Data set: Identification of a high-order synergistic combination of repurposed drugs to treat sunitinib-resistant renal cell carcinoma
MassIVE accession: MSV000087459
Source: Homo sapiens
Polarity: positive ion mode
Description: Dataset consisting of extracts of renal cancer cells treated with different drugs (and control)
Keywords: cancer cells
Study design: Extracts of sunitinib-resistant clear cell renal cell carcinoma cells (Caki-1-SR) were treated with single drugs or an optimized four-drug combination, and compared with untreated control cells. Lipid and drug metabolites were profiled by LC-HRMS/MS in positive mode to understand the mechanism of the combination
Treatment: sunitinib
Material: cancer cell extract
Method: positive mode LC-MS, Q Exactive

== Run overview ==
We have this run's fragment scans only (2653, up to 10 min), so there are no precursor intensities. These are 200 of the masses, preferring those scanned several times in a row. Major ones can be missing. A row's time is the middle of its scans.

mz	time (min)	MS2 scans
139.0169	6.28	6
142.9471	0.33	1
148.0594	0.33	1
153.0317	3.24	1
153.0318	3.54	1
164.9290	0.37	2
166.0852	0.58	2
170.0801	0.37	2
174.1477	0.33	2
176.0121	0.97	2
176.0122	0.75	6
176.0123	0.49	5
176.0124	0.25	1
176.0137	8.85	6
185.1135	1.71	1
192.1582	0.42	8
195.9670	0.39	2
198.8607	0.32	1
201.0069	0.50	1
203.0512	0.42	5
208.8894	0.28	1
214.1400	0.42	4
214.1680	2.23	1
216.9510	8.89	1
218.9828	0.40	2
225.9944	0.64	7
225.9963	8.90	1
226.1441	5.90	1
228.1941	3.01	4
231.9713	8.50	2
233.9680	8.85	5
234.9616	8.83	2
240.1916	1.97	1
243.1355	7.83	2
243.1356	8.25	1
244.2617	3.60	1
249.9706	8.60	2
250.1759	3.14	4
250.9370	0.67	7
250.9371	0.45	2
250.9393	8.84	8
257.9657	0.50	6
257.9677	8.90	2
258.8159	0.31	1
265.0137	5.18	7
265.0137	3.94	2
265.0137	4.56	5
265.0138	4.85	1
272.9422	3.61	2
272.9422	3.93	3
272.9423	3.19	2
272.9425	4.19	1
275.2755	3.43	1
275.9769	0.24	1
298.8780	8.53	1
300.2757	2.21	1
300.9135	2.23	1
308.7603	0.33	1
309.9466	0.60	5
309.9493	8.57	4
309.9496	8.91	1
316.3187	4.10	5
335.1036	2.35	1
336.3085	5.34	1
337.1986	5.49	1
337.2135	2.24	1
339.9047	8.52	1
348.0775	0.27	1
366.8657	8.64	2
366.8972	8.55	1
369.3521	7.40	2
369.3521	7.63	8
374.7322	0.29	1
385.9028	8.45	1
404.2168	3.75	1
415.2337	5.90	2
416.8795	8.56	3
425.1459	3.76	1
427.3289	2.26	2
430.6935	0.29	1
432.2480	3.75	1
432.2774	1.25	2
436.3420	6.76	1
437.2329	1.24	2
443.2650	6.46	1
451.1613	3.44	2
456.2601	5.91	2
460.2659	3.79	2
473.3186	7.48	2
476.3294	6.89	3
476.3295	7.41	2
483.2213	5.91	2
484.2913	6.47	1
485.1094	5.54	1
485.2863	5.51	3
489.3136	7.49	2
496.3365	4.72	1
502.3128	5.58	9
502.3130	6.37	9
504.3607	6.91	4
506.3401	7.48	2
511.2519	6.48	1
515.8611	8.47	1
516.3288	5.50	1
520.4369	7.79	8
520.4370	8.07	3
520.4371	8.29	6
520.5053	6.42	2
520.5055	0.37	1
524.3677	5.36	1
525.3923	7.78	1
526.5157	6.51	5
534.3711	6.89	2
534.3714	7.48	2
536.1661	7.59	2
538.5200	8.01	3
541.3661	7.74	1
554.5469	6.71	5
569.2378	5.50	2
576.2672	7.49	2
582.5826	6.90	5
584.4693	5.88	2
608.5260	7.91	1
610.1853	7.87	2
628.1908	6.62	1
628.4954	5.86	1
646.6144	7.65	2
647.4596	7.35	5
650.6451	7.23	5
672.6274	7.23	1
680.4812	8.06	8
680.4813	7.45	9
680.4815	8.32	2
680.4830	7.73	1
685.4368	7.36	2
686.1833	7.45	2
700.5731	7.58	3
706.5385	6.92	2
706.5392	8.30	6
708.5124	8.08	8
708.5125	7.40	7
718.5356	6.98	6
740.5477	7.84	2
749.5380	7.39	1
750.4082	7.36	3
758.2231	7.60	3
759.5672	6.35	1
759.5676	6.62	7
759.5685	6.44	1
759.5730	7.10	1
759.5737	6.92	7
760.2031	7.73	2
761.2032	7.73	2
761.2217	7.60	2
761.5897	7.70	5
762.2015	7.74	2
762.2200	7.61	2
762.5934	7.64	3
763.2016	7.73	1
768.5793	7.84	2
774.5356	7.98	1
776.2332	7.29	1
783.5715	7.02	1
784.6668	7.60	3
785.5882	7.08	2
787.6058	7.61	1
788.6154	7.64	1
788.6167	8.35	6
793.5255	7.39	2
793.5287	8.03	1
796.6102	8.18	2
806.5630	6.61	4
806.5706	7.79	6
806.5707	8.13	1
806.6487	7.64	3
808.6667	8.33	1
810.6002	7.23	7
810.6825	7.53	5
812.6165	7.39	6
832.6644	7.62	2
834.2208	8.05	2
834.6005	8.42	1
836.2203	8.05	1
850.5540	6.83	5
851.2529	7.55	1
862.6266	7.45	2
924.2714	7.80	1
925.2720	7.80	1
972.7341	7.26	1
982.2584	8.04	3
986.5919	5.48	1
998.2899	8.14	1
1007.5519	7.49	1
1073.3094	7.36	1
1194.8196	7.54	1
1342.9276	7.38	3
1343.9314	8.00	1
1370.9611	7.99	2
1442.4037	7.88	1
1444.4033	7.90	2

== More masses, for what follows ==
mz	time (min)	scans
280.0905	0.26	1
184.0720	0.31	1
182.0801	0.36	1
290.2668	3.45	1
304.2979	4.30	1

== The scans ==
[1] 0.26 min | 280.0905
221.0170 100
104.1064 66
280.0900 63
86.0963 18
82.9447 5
Best structure, with high confidence: Glycero-3-phosphocholine, C[N+](C)(C)CCOP(=O)([O-])OCC(O)CO (C8H20NO6P, [M+Na]+).
Assigned peaks:
280.0900 precursor
221.0170 C5H11NaO6P+ (*CCOP(=O)([O-])OCC(O)CO)
104.1064 C5H14NO+ choline
86.0963 C5H12N+
Chance of each structure for C8H20NO6P [M+Na]+:
Glycero-3-phosphocholine, C[N+](C)(C)CCOP(=O)([O-])OCC(O)CO 98%
other 2%

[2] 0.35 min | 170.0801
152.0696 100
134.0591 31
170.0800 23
[M+H]+ of C8H11NO3, probably pyridoxine, Cc1ncc(CO)c(CO)c1O.
Assigned peaks:
170.0800 precursor
152.0696 C8H10NO2+ loss of H2O
134.0591 C8H8NO+ loss of 2 H2O
Chance of each structure for C8H11NO3 [M+H]+:
pyridoxine, Cc1ncc(CO)c(CO)c1O 90%
other 10%

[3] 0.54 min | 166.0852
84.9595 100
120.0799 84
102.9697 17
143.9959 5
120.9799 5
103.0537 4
[M+H]+ of C9H11NO2, probably Phenylalanine, NC(Cc1ccccc1)C(=O)O. Some main peaks are unassigned, so the spectrum may be mixed.

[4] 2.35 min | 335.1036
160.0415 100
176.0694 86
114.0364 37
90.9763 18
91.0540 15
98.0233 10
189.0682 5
[M+H]+ of Penicillin G (C16H18N2O4S); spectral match. CC1(C)SC2C(NC(=O)Cc3ccccc3)C(=O)N2C1C(=O)O.
Assigned peaks:
176.0694 C10H10NO2+
160.0415 C6H10NO2S+
114.0364 C5H8NS+
98.0233 C4H4NO2+
91.0540 C7H7+ benzyl/tropylium

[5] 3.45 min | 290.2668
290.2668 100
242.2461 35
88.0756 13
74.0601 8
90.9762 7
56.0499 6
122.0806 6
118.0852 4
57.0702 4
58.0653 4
Tentatively N,N-bis(2-hydroxyethyl)dodecan-1-amine oxide, CCCCCCCCCCCC[N+]([O-])(CCO)CCO or a related isomer (C16H35NO3, [M+H]+).
Assigned peaks:
290.2668 precursor
242.2461 C15H32NO+ loss of CH4O2
122.0806 C4H12NO3+
118.0852 C5H12NO2+
88.0756 C4H10NO+
74.0601 C3H8NO+
58.0653 C3H8N+
57.0702 C4H9+
56.0499 C3H6N+

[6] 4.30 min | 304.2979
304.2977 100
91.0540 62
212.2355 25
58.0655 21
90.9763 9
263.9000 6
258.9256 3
[M]+ of C21H38N: Benzododecinium, CCCCCCCCCCCC[N+](C)(C)Cc1ccccc1, or an isomer much like it. Likely class: Benzene and substituted derivatives.
Assigned peaks:
304.2977 precursor
212.2355 C14H30N+ loss of C7H8
91.0540 C7H7+
58.0655 C3H8N+

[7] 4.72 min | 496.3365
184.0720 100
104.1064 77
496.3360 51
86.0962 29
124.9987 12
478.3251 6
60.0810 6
[M]+ of LPC 16:0, C24H51NO7P; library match, given at the level the spectrum supports.
Assigned peaks:
496.3360 precursor
478.3251 C24H49NO6P+ loss of H2O
184.0720 C5H15NO4P+
124.9987 C2H6O4P+
104.1064 C5H14NO+
86.0962 C5H12N+
60.0810 C3H10N+

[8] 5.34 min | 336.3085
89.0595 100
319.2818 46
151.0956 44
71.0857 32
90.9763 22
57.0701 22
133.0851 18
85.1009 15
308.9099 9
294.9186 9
[M+NH4]+ of C18H38O4; probably Triethylene Glycol Monododecyl Ether, CCCCCCCCCCCCOCCOCCOCCO or a near isomer.
Assigned peaks:
319.2818 C18H39O4+ loss of NH3
151.0956 C6H15O4+
85.1009 C6H13+
71.0857 C5H11+
57.0701 C4H9+

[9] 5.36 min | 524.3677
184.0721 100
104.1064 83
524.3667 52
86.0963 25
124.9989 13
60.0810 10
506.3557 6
C26H55NO7P, seen as [M]+: LPC 18:0.
Assigned peaks:
524.3667 precursor
184.0721 C5H15NO4P+
124.9989 C2H6O4P+
104.1064 C5H14NO+
86.0963 C5H12N+
60.0810 C3H10N+

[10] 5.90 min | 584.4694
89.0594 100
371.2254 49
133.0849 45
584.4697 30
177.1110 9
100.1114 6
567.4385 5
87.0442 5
Tentatively CCCCCCCCCCCCCCOCCOCCOCCOCCOCCOCCOCCOCCO or a related isomer (C30H62O9, [M+NH4]+).
Assigned peaks:
584.4697 precursor
371.2254 C16H35O9+
177.1110 C8H17O4+
133.0849 C6H13O3+
89.0594 C4H9O2+
87.0442 C4H7O2+

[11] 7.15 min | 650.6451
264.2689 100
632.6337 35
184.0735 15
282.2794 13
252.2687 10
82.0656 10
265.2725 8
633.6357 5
Level 3: Cer 18:1;O2/24:0 | C42H83NO3 | [M+H]+.
Assigned peaks:
632.6337 C42H82NO2+ loss of H2O
282.2794 C18H36NO+
264.2689 C18H34N+
252.2687 C17H34N+
82.0656 C5H8N+

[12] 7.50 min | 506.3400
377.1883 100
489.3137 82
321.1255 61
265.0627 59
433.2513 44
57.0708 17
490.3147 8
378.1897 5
Tentatively bis(2,4-ditert-butylphenyl) methyl phosphate, COP(=O)(Oc1ccc(C(C)(C)C)cc1C(C)(C)C)Oc1ccc(C(C)(C)C)cc1C(C)(C)C (C29H45O4P, [M+NH4]+).
Assigned peaks:
489.3137 C29H46O4P+ loss of NH3
433.2513 C25H38O4P+ loss of C4H11N
377.1883 C21H30O4P+
321.1255 C17H22O4P+
57.0708 C4H9+
Chance of each structure for C29H45O4P [M+NH4]+:
bis(2,4-ditert-butylphenyl) methyl phosphate, COP(=O)(Oc1ccc(C(C)(C)C)cc1C(C)(C)C)Oc1ccc(C(C)(C)C)cc1C(C)(C)C 64%
other 36%

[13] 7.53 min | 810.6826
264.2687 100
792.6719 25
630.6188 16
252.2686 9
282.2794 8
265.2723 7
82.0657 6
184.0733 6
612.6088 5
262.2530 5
hexosylceramide; HexCer 18:1;O2/24:1; C48H91NO8; [M+H]+.
Assigned peaks:
792.6719 C48H90NO7+ loss of H2O
630.6188 C42H80NO2+
612.6088 C42H78NO+
282.2794 C18H36NO+
264.2687 C18H34N+
262.2530 C18H32N+
252.2686 C17H34N+
82.0657 C5H8N+

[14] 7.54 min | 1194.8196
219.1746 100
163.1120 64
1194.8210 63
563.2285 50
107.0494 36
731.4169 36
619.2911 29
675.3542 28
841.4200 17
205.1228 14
[M+NH4]+ of C73H108O12, probably Antioxidant 1010, CC(C)(C)c1cc(CCC(=O)OCC(COC(=O)CCc2cc(C(C)(C)C)c(O)c(C(C)(C)C)c2)(COC(=O)CCc2cc(C(C)(C)C)c(O)c(C(C)(C)C)c2)COC(=O)CCc2cc(C(C)(C)C)c(O)c(C(C)(C)C)c2)cc(C(C)(C)C)c1O.
Assigned peaks:
1194.8210 precursor
841.4200 C49H61O12+
731.4169 C44H59O9+
675.3542 C40H51O9+
219.1746 C15H23O+ (*Cc1cc(C(C)(C)C)c(O)c(C(C)(C)C)c1)
205.1228 C13H17O2+
163.1120 C11H15O+
107.0494 C7H7O+ hydroxybenzyl
Chance of each structure for C73H108O12 [M+NH4]+:
Antioxidant 1010, CC(C)(C)c1cc(CCC(=O)OCC(COC(=O)CCc2cc(C(C)(C)C)c(O)c(C(C)(C)C)c2)(COC(=O)CCc2cc(C(C)(C)C)c(O)c(C(C)(C)C)c2)COC(=O)CCc2cc(C(C)(C)C)c(O)c(C(C)(C)C)c2)cc(C(C)(C)C)c1O 84%
other 16%

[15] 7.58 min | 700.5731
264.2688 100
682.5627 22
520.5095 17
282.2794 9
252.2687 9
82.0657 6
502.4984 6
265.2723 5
Fragments are those of a hexosylceramide. Mass fits HexCer 18:1;O2/16:0, C40H77NO8, as [M+H]+.
Assigned peaks:
682.5627 C40H76NO7+ loss of H2O
520.5095 C34H66NO2+
502.4984 C34H64NO+
282.2794 C18H36NO+
264.2688 C18H34N+
252.2687 C17H34N+
82.0657 C5H8N+

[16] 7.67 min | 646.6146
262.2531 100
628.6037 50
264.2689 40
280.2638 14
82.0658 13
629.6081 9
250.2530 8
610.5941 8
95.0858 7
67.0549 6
Level 3: Cer 42:3;O2 | C42H79NO3 | [M+H]+.
Assigned peaks:
628.6037 C42H78NO2+ loss of H2O
610.5941 C42H76NO+ loss of 2 H2O
280.2638 C18H34NO+
264.2689 C18H34N+
262.2531 C18H32N+
250.2530 C17H32N+
95.0858 C7H11+
82.0658 C5H8N+
67.0549 C5H7+

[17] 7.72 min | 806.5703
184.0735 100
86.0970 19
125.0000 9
phosphatidylcholine; PC 38:6; C46H80NO8P; [M+H]+.
Assigned peaks:
184.0735 C5H15NO4P+
125.0000 C2H6O4P+
86.0970 C5H12N+

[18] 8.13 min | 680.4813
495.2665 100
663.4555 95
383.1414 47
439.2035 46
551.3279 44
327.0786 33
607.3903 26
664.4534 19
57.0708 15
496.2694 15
[M+NH4]+ of C42H63O4P, probably Tris(2,4-di-tert-butylphenyl)phosphate, CC(C)(C)c1ccc(OP(=O)(Oc2ccc(C(C)(C)C)cc2C(C)(C)C)Oc2ccc(C(C)(C)C)cc2C(C)(C)C)c(C(C)(C)C)c1.
Assigned peaks:
664.4534 C41H63NO4P+ loss of CH4
663.4555 C42H64O4P+ loss of NH3
607.3903 C38H56O4P+ loss of C4H11N
551.3279 C34H48O4P+
495.2665 C30H40O4P+
439.2035 C26H32O4P+
383.1414 C22H24O4P+
57.0708 C4H9+ (*C(C)(C)C)
Chance of each structure for C42H63O4P [M+NH4]+:
Tris(2,4-di-tert-butylphenyl)phosphate, CC(C)(C)c1ccc(OP(=O)(Oc2ccc(C(C)(C)C)cc2C(C)(C)C)Oc2ccc(C(C)(C)C)cc2C(C)(C)C)c(C(C)(C)C)c1 86%
other 14%

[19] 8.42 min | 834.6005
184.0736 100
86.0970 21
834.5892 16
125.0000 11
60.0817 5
Level 3: PC 40:6 | C48H84NO8P | [M+H]+.
Assigned peaks:
184.0736 C5H15NO4P+
125.0000 C2H6O4P+
86.0970 C5H12N+
60.0817 C3H10N+

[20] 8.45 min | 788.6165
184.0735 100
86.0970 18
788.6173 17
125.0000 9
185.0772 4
Level 3: PC 36:1 | C44H86NO8P | [M+H]+. Sum composition; the individual chains are not resolved.
Assigned peaks:
788.6173 precursor
184.0735 C5H15NO4P+
125.0000 C2H6O4P+
86.0970 C5H12N+

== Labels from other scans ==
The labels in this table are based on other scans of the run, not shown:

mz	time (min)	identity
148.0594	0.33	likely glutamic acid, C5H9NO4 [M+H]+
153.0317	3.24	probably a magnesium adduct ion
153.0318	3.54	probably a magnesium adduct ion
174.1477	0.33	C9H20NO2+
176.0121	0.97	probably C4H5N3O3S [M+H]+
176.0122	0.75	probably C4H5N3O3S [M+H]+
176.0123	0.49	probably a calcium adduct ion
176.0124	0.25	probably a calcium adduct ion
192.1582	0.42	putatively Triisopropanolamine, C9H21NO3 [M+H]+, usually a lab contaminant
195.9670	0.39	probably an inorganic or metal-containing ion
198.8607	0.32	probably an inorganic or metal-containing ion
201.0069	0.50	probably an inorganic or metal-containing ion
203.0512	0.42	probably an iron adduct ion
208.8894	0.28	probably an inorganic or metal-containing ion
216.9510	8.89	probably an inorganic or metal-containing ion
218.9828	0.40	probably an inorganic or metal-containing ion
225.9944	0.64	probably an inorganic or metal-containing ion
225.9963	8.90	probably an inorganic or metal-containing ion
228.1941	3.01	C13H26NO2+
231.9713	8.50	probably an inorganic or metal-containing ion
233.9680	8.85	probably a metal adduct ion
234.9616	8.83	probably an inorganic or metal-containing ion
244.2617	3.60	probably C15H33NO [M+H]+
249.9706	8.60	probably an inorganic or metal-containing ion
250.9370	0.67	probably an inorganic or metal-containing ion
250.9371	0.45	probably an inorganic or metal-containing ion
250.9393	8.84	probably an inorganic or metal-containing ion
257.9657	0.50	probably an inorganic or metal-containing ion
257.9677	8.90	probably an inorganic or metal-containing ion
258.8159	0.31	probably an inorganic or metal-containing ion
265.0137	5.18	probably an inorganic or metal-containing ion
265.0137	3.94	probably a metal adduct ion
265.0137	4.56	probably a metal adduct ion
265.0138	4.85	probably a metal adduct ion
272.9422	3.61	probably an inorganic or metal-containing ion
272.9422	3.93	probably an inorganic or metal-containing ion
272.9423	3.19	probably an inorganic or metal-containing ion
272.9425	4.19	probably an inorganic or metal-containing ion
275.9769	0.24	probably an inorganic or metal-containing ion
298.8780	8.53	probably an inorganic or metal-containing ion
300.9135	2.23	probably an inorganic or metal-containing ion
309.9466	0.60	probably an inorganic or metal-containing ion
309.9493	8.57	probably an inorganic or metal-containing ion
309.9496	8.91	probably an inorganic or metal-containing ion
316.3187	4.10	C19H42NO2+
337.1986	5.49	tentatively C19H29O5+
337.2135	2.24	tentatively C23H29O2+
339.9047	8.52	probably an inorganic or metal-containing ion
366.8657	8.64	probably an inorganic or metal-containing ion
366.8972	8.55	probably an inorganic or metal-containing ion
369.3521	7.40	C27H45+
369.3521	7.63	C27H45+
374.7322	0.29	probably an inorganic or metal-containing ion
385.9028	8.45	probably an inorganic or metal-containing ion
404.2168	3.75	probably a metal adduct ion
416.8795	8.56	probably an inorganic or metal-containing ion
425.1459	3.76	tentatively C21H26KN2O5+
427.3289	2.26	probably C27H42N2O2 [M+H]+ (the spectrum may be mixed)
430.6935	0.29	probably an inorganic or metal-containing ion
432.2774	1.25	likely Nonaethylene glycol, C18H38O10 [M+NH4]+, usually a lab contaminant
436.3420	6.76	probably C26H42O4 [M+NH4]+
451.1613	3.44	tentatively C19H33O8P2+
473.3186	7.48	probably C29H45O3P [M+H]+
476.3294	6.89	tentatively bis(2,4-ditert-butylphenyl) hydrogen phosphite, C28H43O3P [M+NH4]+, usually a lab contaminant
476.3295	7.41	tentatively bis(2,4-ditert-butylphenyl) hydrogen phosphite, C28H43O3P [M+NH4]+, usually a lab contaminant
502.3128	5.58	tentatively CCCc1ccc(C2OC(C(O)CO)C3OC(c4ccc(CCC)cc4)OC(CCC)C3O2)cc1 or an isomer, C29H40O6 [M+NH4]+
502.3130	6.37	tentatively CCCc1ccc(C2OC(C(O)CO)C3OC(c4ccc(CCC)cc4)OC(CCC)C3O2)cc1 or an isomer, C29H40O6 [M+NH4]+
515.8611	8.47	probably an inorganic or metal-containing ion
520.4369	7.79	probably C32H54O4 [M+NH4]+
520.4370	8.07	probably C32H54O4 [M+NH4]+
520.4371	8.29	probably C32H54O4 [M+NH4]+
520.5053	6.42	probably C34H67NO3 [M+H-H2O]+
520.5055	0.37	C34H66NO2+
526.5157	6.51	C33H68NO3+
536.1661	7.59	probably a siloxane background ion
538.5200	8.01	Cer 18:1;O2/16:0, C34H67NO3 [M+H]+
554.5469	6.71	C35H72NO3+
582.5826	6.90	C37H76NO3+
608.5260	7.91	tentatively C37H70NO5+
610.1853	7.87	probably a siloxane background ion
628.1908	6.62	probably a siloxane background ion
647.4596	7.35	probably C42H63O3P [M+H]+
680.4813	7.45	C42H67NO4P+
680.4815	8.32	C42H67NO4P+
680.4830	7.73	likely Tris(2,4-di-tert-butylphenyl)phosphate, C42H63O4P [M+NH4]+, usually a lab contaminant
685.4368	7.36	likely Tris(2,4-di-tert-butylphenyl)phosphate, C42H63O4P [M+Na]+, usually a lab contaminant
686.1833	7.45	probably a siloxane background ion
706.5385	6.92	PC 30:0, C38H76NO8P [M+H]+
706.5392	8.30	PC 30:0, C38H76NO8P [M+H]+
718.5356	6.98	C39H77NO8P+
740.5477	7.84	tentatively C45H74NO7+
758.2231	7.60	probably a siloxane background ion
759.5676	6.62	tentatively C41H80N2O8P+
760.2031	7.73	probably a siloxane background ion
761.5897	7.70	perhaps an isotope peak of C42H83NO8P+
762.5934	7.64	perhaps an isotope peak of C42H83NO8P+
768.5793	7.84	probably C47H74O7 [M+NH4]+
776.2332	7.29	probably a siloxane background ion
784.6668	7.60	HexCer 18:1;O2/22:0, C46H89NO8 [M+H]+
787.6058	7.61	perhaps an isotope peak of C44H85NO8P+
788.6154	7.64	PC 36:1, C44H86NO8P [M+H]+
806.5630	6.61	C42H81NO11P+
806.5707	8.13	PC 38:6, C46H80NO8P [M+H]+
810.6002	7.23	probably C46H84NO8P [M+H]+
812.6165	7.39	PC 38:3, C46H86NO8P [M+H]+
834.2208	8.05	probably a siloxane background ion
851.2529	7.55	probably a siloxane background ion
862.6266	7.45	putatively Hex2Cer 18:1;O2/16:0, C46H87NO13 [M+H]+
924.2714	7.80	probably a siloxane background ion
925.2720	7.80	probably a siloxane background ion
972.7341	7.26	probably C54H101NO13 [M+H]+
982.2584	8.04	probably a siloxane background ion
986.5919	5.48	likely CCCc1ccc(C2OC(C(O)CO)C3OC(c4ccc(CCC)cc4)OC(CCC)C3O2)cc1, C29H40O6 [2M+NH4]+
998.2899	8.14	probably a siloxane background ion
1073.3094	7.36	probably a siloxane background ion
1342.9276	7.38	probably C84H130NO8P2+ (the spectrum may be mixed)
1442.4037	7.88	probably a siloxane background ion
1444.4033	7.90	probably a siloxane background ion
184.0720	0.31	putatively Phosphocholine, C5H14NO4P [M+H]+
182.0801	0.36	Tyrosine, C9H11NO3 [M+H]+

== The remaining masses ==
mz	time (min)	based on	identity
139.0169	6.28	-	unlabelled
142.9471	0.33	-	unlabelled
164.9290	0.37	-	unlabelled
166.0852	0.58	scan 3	likely Phenylalanine, C9H11NO2 [M+H]+ (the spectrum may be mixed)
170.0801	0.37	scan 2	likely pyridoxine, C8H11NO3 [M+H]+
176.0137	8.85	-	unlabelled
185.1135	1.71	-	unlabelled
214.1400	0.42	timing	probably [M+Na]+ of the molecule that gives 192.1582 (putatively Triisopropanolamine), usually a lab contaminant
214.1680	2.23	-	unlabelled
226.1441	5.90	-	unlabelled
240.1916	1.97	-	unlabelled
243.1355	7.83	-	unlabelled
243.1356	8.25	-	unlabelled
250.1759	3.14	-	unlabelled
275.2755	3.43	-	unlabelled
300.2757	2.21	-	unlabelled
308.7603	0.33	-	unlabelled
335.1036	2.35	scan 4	putatively Penicillin G, C16H18N2O4S [M+H]+
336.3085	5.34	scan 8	likely Triethylene Glycol Monododecyl Ether or an isomer, C18H38O4 [M+NH4]+, usually a lab contaminant
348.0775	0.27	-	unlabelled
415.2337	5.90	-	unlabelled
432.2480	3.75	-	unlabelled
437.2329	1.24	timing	probably [M+Na]+ of the molecule that gives 432.2774 (likely Nonaethylene glycol), usually a lab contaminant
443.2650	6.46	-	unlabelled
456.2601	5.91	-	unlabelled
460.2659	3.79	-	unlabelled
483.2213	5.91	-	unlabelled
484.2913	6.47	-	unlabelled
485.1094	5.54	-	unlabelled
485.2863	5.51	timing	probably [M+H]+ of the molecule that gives 986.5919 (C29H40O6)
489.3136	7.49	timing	probably [M+H]+ of the molecule that gives 506.3401 (tentatively bis(2,4-ditert-butylphenyl) methyl phosphate), usually a lab contaminant
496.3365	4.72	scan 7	putatively LPC 16:0, C24H51NO7P [M]+
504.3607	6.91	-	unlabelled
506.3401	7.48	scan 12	tentatively bis(2,4-ditert-butylphenyl) methyl phosphate, C29H45O4P [M+NH4]+, usually a lab contaminant
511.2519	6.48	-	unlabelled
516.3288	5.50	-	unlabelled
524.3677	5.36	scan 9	putatively LPC 18:0, C26H55NO7P [M]+
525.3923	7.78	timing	probably [M+Na]+ of the molecule that gives 520.4369 (C32H54O4)
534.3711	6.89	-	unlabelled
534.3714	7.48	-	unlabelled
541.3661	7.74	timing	probably [M+K]+ of the molecule that gives 520.4369 (C32H54O4)
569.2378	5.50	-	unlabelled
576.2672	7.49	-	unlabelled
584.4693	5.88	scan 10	tentatively CCCCCCCCCCCCCCOCCOCCOCCOCCOCCOCCOCCOCCO or an isomer, C30H62O9 [M+NH4]+, usually a lab contaminant
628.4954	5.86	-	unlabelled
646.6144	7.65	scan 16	Cer 42:3;O2, C42H79NO3 [M+H]+
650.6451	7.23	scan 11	Cer 18:1;O2/24:0, C42H83NO3 [M+H]+
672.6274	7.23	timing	probably [M+Na]+ of the molecule that gives 650.6451 (Cer 18:1;O2/24:0)
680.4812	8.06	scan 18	likely Tris(2,4-di-tert-butylphenyl)phosphate, C42H63O4P [M+NH4]+, usually a lab contaminant
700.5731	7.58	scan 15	HexCer 18:1;O2/16:0, C40H77NO8 [M+H]+
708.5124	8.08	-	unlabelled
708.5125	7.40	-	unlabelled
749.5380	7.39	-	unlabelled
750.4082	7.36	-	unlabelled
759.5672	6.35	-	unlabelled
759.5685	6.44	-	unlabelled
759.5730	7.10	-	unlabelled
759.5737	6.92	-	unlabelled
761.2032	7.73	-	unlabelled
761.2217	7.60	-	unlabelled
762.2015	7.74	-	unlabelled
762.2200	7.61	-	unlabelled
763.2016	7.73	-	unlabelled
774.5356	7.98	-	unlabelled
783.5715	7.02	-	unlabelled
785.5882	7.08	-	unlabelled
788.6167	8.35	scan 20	PC 36:1, C44H86NO8P [M+H]+
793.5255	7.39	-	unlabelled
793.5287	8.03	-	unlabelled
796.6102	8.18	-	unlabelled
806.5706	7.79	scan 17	PC 38:6, C46H80NO8P [M+H]+
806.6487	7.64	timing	probably [M+Na]+ of the molecule that gives 784.6668 (HexCer 18:1;O2/22:0)
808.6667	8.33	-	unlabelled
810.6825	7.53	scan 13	HexCer 18:1;O2/24:1, C48H91NO8 [M+H]+
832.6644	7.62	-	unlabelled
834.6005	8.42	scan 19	PC 40:6, C48H84NO8P [M+H]+
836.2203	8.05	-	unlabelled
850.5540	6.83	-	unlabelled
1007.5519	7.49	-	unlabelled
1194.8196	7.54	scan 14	likely Antioxidant 1010, C73H108O12 [M+NH4]+, usually a lab contaminant
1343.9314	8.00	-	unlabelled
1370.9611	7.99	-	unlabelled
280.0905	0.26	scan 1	Glycero-3-phosphocholine, C8H20NO6P [M+Na]+
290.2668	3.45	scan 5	tentatively N,N-bis(2-hydroxyethyl)dodecan-1-amine oxide or an isomer, C16H35NO3 [M+H]+, usually a lab contaminant
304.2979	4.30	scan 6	Benzododecinium or an isomer, C21H38N [M]+, usually a lab contaminant

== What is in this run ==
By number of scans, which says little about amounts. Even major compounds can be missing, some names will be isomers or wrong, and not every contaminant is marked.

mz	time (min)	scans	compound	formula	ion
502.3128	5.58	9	tentatively CCCc1ccc(C2OC(C(O)CO)C3OC(c4ccc(CCC)cc4)OC(CCC)C3O2)cc1 or an isomer	C29H40O6	[M+NH4]+
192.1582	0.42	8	putatively Triisopropanolamine, usually a lab contaminant	C9H21NO3	[M+H]+
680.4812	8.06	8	likely Tris(2,4-di-tert-butylphenyl)phosphate, usually a lab contaminant	C42H63O4P	[M+NH4]+
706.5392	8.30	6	PC 30:0	C38H76NO8P	[M+H]+
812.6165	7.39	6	PC 38:3	C46H86NO8P	[M+H]+
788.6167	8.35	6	PC 36:1	C44H86NO8P	[M+H]+
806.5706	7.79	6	PC 38:6	C46H80NO8P	[M+H]+
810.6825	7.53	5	HexCer 18:1;O2/24:1	C48H91NO8	[M+H]+
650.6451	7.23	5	Cer 18:1;O2/24:0	C42H83NO3	[M+H]+
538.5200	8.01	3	Cer 18:1;O2/16:0	C34H67NO3	[M+H]+
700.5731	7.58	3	HexCer 18:1;O2/16:0	C40H77NO8	[M+H]+
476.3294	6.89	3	tentatively bis(2,4-ditert-butylphenyl) hydrogen phosphite, usually a lab contaminant	C28H43O3P	[M+NH4]+
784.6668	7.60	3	HexCer 18:1;O2/22:0	C46H89NO8	[M+H]+
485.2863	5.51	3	likely CCCc1ccc(C2OC(C(O)CO)C3OC(c4ccc(CCC)cc4)OC(CCC)C3O2)cc1	C29H40O6	probably [M+H]+
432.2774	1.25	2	likely Nonaethylene glycol, usually a lab contaminant	C18H38O10	[M+NH4]+
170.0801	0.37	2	likely pyridoxine	C8H11NO3	[M+H]+
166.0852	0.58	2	likely Phenylalanine (the spectrum may be mixed)	C9H11NO2	[M+H]+
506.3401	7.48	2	tentatively bis(2,4-ditert-butylphenyl) methyl phosphate, usually a lab contaminant	C29H45O4P	[M+NH4]+
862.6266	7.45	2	putatively Hex2Cer 18:1;O2/16:0	C46H87NO13	[M+H]+
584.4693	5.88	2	tentatively CCCCCCCCCCCCCCOCCOCCOCCOCCOCCOCCOCCOCCO or an isomer, usually a lab contaminant	C30H62O9	[M+NH4]+
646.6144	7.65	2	Cer 42:3;O2	C42H79NO3	[M+H]+
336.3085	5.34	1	likely Triethylene Glycol Monododecyl Ether or an isomer, usually a lab contaminant	C18H38O4	[M+NH4]+
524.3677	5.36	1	putatively LPC 18:0	C26H55NO7P	[M]+
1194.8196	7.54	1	likely Antioxidant 1010, usually a lab contaminant	C73H108O12	[M+NH4]+
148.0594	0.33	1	likely glutamic acid	C5H9NO4	[M+H]+
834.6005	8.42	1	PC 40:6	C48H84NO8P	[M+H]+
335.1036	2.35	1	putatively Penicillin G	C16H18N2O4S	[M+H]+
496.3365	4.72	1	putatively LPC 16:0	C24H51NO7P	[M]+
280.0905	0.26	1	Glycero-3-phosphocholine	C8H20NO6P	[M+Na]+
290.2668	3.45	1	tentatively N,N-bis(2-hydroxyethyl)dodecan-1-amine oxide or an isomer, usually a lab contaminant	C16H35NO3	[M+H]+
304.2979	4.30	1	Benzododecinium or an isomer, usually a lab contaminant	C21H38N	[M]+
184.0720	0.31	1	putatively Phosphocholine	C5H14NO4P	[M+H]+
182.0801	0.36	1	Tyrosine	C9H11NO3	[M+H]+